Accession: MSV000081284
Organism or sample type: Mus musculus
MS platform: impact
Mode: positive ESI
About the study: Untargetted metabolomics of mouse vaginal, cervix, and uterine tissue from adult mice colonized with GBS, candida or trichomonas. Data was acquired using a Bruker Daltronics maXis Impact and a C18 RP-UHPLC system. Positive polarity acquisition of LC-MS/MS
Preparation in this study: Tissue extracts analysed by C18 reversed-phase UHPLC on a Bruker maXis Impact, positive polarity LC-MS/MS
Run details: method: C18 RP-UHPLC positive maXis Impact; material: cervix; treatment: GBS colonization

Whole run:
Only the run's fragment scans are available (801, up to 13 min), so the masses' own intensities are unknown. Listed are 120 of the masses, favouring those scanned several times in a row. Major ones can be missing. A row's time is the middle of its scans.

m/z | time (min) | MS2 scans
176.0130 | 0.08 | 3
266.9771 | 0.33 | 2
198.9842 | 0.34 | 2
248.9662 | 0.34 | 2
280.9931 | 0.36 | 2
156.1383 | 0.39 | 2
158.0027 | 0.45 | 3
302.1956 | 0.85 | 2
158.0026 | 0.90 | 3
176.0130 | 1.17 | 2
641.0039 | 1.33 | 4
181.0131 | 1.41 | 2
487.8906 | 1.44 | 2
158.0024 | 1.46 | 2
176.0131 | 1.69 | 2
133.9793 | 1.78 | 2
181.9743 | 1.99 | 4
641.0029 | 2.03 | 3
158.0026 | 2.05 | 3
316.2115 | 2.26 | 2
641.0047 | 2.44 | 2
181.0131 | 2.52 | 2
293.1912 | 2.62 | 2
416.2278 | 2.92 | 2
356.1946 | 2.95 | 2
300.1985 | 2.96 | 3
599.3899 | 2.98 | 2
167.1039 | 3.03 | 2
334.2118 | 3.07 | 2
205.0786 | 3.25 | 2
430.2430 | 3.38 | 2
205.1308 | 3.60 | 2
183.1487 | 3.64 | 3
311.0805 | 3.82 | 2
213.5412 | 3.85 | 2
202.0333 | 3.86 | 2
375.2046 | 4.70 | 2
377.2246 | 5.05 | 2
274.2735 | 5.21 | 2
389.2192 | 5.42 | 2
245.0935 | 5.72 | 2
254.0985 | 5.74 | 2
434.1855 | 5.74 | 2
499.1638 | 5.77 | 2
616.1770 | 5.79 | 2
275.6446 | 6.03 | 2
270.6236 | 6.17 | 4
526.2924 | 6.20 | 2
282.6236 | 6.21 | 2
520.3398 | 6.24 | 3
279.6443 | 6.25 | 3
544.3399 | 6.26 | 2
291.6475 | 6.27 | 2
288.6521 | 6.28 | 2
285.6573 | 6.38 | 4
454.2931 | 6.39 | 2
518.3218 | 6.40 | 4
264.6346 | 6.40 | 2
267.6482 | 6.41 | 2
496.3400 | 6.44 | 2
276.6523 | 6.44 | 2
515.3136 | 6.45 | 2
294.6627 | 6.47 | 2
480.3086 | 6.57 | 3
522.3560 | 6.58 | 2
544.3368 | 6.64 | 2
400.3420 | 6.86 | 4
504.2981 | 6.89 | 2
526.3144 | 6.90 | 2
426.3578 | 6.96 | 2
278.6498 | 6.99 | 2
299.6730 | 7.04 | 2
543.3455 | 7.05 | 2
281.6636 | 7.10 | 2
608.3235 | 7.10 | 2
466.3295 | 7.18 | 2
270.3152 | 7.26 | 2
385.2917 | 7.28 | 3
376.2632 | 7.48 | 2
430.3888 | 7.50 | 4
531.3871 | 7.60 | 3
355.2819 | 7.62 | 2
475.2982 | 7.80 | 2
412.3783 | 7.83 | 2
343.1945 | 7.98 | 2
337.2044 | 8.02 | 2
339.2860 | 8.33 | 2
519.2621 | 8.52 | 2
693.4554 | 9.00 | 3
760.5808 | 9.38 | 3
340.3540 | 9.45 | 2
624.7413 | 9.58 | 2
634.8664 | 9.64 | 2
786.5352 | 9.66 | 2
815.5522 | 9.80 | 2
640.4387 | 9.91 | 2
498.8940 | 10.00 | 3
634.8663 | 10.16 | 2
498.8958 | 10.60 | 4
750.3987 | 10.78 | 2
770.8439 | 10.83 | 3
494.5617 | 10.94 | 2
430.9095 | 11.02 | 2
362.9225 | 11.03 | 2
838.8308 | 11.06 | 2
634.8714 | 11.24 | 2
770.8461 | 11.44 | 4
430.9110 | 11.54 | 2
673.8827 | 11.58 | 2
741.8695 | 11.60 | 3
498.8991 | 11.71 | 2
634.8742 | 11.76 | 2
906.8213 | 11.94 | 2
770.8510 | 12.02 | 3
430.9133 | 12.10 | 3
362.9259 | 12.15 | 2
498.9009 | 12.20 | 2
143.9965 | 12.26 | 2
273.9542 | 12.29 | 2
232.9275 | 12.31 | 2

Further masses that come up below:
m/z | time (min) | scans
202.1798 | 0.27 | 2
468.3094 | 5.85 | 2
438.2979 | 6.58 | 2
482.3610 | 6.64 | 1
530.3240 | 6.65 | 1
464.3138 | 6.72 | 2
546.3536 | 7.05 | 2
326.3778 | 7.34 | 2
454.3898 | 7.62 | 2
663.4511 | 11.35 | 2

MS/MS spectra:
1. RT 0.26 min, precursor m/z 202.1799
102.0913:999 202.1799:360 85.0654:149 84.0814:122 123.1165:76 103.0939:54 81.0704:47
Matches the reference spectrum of 4-Hydroxy-1-(2-hydroxyethyl)-2,2,6,6-tetramethylpiperidine. Formula C11H23NO2, ion [M+H]+, structure CC1(C)CC(O)CC(C)(C)N1CCO.
Annotated peaks:
81.0704 C6H9+
84.0814 C5H10N+ tetrahydropyridinium (piperidine type)
85.0654 C5H9O+
102.0913 C5H12NO+
123.1165 C9H15+
202.1799 C11H24NO2+ (precursor)

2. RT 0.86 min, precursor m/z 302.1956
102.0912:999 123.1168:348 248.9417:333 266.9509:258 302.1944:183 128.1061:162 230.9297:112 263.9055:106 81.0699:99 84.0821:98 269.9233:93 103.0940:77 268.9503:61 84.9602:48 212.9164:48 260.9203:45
Tentatively CC1(C)CC(OC(=O)CCC(=O)O)CC(C)(C)N1CCO (C15H27NO5, [M+H]+).
Possible structures for C15H27NO5 [M+H]+ (probability):
CC1(C)CC(OC(=O)CCC(=O)O)CC(C)(C)N1CCO (0.63)
CCON1C(C)(C)CC(OC(=O)CCC(=O)O)CC1(C)C (0.05)
not listed (0.32)
Annotated peaks:
81.0699 C6H9+
102.0912 C5H12NO+
123.1168 C9H15+
128.1061 C7H14NO+
302.1944 C15H28NO5+ (precursor)

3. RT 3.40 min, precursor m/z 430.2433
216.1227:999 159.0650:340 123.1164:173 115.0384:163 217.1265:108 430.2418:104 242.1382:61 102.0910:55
Likely COC(=O)CCC(=O)OCCN1C(C)(C)CC(OC(=O)CCC(=O)OC)CC1(C)C (C21H35NO8, [M+H]+). Likely class: Carboxylic acids and derivatives.
Possible structures for C21H35NO8 [M+H]+ (probability):
COC(=O)CCC(=O)OCCN1C(C)(C)CC(OC(=O)CCC(=O)OC)CC1(C)C (0.78)
not listed (0.22)
Annotated peaks:
102.0910 C5H12NO+
115.0384 C5H7O3+ (*C(=O)CCC(=O)OC)
123.1164 C9H15+
159.0650 C7H11O4+ (*CCOC(=O)CCC(=O)OC)
216.1227 C10H18NO4+
242.1382 C12H20NO4+
430.2418 C21H36NO8+ (precursor)

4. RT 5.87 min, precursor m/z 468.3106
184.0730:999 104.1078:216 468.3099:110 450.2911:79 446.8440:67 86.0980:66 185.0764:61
Level 3: LPC 14:0 | C22H46NO7P | [M+H]+.
Annotated peaks:
184.0730 C5H15NO4P+
468.3099 C22H47NO7P+ (precursor)

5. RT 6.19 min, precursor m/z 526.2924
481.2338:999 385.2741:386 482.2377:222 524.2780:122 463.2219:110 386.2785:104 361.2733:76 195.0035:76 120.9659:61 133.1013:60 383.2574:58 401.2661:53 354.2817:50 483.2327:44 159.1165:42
Lipid: LPE 22:6 (C27H44NO7P, [M+H]+).
Annotated peaks:
133.1013 C10H13+
159.1165 C12H15+
361.2733 C23H37O3+
383.2574 C25H35O3+
385.2741 C25H37O3+
463.2219 C25H36O6P+
481.2338 C25H38O7P+ loss of C2H7N

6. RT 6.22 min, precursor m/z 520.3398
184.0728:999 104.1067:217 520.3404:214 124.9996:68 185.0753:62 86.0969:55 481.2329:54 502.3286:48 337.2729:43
[M+H]+ of LPC 18:2, C26H50NO7P (rule-based lipid annotation).
Annotated peaks:
86.0969 C5H12N+
104.1067 C5H14NO+
124.9996 C2H6O4P+
184.0728 C5H15NO4P+
337.2729 C21H37O3+
502.3286 C26H49NO6P+ loss of H2O
520.3404 C26H51NO7P+ (precursor)

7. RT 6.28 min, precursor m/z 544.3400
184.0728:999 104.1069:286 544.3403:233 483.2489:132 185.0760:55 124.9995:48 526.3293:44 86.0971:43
Probably LPC 20:4, C28H50NO7P, as [M+H]+.
Annotated peaks:
86.0971 C5H12N+
104.1069 C5H14NO+
124.9995 C2H6O4P+
184.0728 C5H15NO4P+
526.3293 C28H49NO6P+ loss of H2O
544.3403 C28H51NO7P+ (precursor)

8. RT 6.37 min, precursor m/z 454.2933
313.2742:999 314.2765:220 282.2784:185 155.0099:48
Fragments are those of a lysophosphatidylethanolamine. Mass fits LPE 16:0, C21H44NO7P, as [M+H]+.
Annotated peaks:
155.0099 C3H8O5P+
282.2784 C18H36NO+
313.2742 C19H37O3+

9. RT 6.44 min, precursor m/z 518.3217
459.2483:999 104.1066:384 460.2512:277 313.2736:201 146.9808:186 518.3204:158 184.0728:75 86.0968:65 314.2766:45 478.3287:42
Level 3: C24H50NO7P | [M+Na]+ | LPC 16:0 or isomer. (lysophosphatidylcholine).
Annotated peaks:
86.0968 C5H12N+
104.1066 C5H14NO+
146.9808 C2H5NaO4P+
313.2736 C19H37O3+
459.2483 C21H41NaO7P+ loss of C3H9N

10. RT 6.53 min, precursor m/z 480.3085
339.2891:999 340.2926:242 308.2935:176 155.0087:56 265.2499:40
Level 3: LPE 18:1 | C23H46NO7P | [M+H]+.
Annotated peaks:
308.2935 C20H38NO+
339.2891 C21H39O3+

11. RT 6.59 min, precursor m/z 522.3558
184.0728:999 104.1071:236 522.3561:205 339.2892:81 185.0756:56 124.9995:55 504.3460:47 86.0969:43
[M+H]+ of LPC 18:1, C26H52NO7P (rule-based lipid annotation).
Annotated peaks:
86.0969 C5H12N+
104.1071 C5H14NO+
124.9995 C2H6O4P+
184.0728 C5H15NO4P+
339.2892 C21H39O3+
504.3460 C26H51NO6P+ loss of H2O
522.3561 C26H53NO7P+ (precursor)

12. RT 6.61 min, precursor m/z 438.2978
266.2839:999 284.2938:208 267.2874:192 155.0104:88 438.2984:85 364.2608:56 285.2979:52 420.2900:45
LPE O-16:1, C21H44NO6P, [M+H]+ (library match). (ether lysophosphatidylethanolamine).
Annotated peaks:
155.0104 C3H8O5P+
266.2839 C18H36N+
284.2938 C18H38NO+
364.2608 C18H39NO4P+ loss of C3H6O2
438.2984 C21H45NO6P+ (precursor)

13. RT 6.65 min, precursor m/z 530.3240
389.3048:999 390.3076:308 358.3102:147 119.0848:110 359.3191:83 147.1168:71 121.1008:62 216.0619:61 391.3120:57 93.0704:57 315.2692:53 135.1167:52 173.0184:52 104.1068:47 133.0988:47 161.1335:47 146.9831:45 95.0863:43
Probably LPE 22:4, C27H48NO7P, as [M+H]+.
Annotated peaks:
93.0704 C7H9+
95.0863 C7H11+
104.1068 C5H14NO+
119.0848 C9H11+
121.1008 C9H13+
135.1167 C10H15+
146.9831 C4H4O4P+
147.1168 C11H15+
216.0619 C5H15NO6P+
358.3102 C24H40NO+
389.3048 C25H41O3+

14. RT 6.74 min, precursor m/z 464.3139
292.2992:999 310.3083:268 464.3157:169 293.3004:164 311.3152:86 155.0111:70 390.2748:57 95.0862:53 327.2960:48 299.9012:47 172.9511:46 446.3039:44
[M+H]+ of LPE O-18:2, C23H46NO6P; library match, given at the level the spectrum supports. The chain is known only by its carbons and double bonds.
Annotated peaks:
155.0111 C3H8O5P+
292.2992 C20H38N+
390.2748 C20H41NO4P+ loss of C3H6O2
446.3039 C23H45NO5P+ loss of H2O
464.3157 C23H47NO6P+ (precursor)

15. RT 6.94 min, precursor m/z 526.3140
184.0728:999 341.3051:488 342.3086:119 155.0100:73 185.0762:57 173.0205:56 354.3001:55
A weak lead: LPS 18:0, C24H48NO9P, [M+H]+.
Annotated peaks:
155.0100 C3H8O5P+
173.0205 C3H10O6P+
184.0728 C5H15NO4P+
341.3051 C21H41O3+
354.3001 C21H40NO3+

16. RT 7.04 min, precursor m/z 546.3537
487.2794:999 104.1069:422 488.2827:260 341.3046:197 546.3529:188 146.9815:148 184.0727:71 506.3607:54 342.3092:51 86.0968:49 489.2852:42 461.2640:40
C26H54NO7P, [M+Na]+: LPC 18:0 or an isomer (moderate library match). Belongs to lysophosphatidylcholine.
Annotated peaks:
86.0968 C5H12N+
104.1069 C5H14NO+
146.9815 C2H5NaO4P+
341.3046 C21H41O3+
487.2794 C23H45NaO7P+ loss of C3H9N

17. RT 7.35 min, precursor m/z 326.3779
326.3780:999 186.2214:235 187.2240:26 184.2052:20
Didecyl-dimethylammonium, CCCCCCCCCC[N+](C)(C)CCCCCCCCCC or a close isomer (C22H48N, [M]+).
Annotated peaks:
184.2052 C12H26N+
186.2214 C12H28N+
326.3780 C22H48N+ (precursor)

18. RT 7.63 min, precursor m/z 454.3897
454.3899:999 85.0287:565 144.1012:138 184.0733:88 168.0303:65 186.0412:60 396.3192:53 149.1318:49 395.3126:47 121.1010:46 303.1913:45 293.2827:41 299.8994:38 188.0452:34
acylcarnitine; CAR 20:1; C27H51NO4; [M+H]+.
Annotated peaks:
85.0287 C4H5O2+
121.1010 C9H13+
144.1012 C7H14NO2+
149.1318 C11H17+
293.2827 C20H37O+
454.3899 C27H52NO4+ (precursor)

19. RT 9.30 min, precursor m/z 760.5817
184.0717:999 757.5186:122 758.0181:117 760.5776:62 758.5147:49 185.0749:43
Lipid: PC 34:1 (C42H82NO8P, [M+H]+).

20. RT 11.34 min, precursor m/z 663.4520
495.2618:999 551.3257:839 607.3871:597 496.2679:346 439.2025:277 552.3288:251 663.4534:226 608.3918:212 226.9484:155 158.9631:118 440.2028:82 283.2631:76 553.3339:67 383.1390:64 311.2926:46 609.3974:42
Likely Tris(2,4-di-tert-butylphenyl)phosphate, CC(C)(C)c1ccc(OP(=O)(Oc2ccc(C(C)(C)C)cc2C(C)(C)C)Oc2ccc(C(C)(C)C)cc2C(C)(C)C)c(C(C)(C)C)c1 (C42H63O4P, [M+H]+).

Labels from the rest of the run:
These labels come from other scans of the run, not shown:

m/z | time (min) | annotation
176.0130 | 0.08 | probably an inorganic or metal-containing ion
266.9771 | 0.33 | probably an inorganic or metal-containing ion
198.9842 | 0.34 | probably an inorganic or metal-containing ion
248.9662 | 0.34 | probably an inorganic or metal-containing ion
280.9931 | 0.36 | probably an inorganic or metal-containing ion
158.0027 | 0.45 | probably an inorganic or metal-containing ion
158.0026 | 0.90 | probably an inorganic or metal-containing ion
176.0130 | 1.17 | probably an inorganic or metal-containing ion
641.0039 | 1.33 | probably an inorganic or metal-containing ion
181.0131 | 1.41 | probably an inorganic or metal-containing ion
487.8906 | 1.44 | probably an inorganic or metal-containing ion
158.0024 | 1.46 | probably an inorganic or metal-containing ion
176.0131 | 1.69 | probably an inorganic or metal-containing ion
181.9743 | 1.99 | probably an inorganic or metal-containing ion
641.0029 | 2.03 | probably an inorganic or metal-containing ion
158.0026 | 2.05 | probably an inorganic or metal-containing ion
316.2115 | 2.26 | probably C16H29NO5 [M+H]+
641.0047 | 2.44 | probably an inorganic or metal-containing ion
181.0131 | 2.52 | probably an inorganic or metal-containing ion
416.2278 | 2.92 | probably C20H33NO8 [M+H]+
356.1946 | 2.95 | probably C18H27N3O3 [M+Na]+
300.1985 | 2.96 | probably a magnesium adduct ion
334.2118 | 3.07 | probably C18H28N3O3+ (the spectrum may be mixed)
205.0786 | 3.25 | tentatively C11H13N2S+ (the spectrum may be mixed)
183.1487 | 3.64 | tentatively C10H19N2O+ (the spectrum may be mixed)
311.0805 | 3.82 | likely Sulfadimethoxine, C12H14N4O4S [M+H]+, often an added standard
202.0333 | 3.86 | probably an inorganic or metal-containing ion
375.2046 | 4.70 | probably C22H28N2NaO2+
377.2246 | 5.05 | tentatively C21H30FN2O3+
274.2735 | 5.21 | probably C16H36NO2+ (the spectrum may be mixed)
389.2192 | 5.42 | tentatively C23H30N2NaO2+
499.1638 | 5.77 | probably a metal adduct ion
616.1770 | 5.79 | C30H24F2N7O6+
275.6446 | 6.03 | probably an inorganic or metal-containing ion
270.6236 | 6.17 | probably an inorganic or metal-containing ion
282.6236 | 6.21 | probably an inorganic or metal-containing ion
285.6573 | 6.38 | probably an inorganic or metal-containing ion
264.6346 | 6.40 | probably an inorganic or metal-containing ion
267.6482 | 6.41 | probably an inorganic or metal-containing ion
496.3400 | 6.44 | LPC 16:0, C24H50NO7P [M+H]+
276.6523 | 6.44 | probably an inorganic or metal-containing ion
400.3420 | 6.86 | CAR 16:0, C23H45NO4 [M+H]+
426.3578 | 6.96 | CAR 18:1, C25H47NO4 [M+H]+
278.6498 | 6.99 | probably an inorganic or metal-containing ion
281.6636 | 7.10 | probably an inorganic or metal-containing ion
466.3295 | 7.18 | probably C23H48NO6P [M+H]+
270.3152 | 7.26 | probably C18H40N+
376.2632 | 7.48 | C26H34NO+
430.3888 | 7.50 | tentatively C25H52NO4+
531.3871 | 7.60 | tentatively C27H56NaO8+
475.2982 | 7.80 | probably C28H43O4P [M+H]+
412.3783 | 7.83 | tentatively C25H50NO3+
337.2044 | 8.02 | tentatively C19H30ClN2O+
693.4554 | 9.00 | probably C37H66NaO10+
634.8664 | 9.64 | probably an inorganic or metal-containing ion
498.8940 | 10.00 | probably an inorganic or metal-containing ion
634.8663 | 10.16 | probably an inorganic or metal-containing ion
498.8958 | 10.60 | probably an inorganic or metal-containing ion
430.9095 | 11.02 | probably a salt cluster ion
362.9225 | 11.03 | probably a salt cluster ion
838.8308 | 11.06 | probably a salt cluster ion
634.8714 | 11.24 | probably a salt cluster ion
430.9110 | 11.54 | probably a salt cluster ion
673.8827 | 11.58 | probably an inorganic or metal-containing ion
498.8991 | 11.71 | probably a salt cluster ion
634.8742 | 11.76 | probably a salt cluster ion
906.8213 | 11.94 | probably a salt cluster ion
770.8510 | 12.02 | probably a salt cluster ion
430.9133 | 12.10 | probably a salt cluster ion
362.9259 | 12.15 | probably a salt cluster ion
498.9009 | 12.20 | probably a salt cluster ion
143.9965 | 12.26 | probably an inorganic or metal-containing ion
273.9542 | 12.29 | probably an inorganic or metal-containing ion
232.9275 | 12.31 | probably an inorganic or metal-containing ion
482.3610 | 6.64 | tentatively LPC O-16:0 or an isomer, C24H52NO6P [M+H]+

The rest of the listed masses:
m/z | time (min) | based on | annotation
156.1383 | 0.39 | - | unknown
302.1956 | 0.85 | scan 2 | tentatively CC1(C)CC(OC(=O)CCC(=O)O)CC(C)(C)N1CCO, C15H27NO5 [M+H]+, usually a lab contaminant
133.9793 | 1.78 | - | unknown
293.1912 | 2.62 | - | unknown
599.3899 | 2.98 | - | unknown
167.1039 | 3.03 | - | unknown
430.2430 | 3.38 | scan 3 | likely COC(=O)CCC(=O)OCCN1C(C)(C)CC(OC(=O)CCC(=O)OC)CC1(C)C, C21H35NO8 [M+H]+, usually a lab contaminant
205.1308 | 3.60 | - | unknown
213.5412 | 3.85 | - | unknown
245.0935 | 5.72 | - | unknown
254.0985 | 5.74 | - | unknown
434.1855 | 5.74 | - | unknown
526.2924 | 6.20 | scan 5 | LPE 22:6, C27H44NO7P [M+H]+
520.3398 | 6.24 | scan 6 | LPC 18:2, C26H50NO7P [M+H]+
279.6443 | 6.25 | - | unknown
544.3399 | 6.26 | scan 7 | likely LPC 20:4, C28H50NO7P [M+H]+
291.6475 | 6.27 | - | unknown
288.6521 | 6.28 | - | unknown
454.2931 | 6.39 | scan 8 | LPE 16:0, C21H44NO7P [M+H]+
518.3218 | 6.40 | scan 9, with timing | probably [M+Na]+ of the molecule that gives 496.3400 (LPC 16:0)
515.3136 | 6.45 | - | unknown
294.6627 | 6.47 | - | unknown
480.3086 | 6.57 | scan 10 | LPE 18:1, C23H46NO7P [M+H]+
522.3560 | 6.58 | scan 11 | LPC 18:1, C26H52NO7P [M+H]+
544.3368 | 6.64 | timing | probably [M+Na]+ of the molecule that gives 522.3560 (LPC 18:1)
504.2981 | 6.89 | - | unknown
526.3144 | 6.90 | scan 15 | tentatively LPS 18:0, C24H48NO9P [M+H]+
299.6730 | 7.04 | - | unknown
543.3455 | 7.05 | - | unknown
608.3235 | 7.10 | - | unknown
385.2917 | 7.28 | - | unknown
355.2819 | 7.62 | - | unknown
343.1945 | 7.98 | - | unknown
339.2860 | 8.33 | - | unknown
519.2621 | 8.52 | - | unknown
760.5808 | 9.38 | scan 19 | PC 34:1, C42H82NO8P [M+H]+
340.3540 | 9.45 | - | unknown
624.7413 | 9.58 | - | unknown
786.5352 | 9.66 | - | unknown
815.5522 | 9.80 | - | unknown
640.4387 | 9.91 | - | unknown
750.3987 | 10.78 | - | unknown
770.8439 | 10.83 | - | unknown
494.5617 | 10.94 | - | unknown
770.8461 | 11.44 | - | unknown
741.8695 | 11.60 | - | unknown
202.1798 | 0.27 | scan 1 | putatively 4-Hydroxy-1-(2-hydroxyethyl)-2,2,6,6-tetramethylpiperidine, C11H23NO2 [M+H]+, usually a lab contaminant
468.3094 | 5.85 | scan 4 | LPC 14:0, C22H46NO7P [M+H]+
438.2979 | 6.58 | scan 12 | putatively LPE O-16:1, C21H44NO6P [M+H]+
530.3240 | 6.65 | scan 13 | likely LPE 22:4, C27H48NO7P [M+H]+
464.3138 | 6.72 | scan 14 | putatively LPE O-18:2, C23H46NO6P [M+H]+
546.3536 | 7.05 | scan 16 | tentatively LPC 18:0 or an isomer, C26H54NO7P [M+Na]+
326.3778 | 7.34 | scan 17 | Didecyl-dimethylammonium or an isomer, C22H48N [M]+, usually a lab contaminant
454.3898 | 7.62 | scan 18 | CAR 20:1, C27H51NO4 [M+H]+
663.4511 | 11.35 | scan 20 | likely Tris(2,4-di-tert-butylphenyl)phosphate, C42H63O4P [M+H]+, usually a lab contaminant

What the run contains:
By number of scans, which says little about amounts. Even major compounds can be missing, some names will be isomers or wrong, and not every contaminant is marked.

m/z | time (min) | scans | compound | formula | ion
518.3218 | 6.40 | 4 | LPC 16:0 | C24H50NO7P | probably [M+Na]+
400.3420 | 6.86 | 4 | CAR 16:0 | C23H45NO4 | [M+H]+
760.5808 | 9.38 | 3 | PC 34:1 | C42H82NO8P | [M+H]+
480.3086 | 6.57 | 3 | LPE 18:1 | C23H46NO7P | [M+H]+
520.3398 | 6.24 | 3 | LPC 18:2 | C26H50NO7P | [M+H]+
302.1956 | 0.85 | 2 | tentatively CC1(C)CC(OC(=O)CCC(=O)O)CC(C)(C)N1CCO, usually a lab contaminant | C15H27NO5 | [M+H]+
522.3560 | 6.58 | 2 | LPC 18:1 | C26H52NO7P | [M+H]+
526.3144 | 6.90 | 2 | tentatively LPS 18:0 | C24H48NO9P | [M+H]+
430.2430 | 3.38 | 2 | likely COC(=O)CCC(=O)OCCN1C(C)(C)CC(OC(=O)CCC(=O)OC)CC1(C)C, usually a lab contaminant | C21H35NO8 | [M+H]+
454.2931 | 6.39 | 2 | LPE 16:0 | C21H44NO7P | [M+H]+
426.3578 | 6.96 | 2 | CAR 18:1 | C25H47NO4 | [M+H]+
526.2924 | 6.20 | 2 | LPE 22:6 | C27H44NO7P | [M+H]+
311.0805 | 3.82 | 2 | likely Sulfadimethoxine, often an added standard | C12H14N4O4S | [M+H]+
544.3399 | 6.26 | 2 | likely LPC 20:4 | C28H50NO7P | [M+H]+
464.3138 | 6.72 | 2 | putatively LPE O-18:2 | C23H46NO6P | [M+H]+
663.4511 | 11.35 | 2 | likely Tris(2,4-di-tert-butylphenyl)phosphate, usually a lab contaminant | C42H63O4P | [M+H]+
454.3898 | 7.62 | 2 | CAR 20:1 | C27H51NO4 | [M+H]+
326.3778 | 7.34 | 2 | Didecyl-dimethylammonium or an isomer, usually a lab contaminant | C22H48N | [M]+
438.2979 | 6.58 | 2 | putatively LPE O-16:1 | C21H44NO6P | [M+H]+
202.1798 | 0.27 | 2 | putatively 4-Hydroxy-1-(2-hydroxyethyl)-2,2,6,6-tetramethylpiperidine, usually a lab contaminant | C11H23NO2 | [M+H]+
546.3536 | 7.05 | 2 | tentatively LPC 18:0 or an isomer | C26H54NO7P | [M+Na]+
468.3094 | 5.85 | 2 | LPC 14:0 | C22H46NO7P | [M+H]+
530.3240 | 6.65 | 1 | likely LPE 22:4 | C27H48NO7P | [M+H]+
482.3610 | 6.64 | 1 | tentatively LPC O-16:0 or an isomer | C24H52NO6P | [M+H]+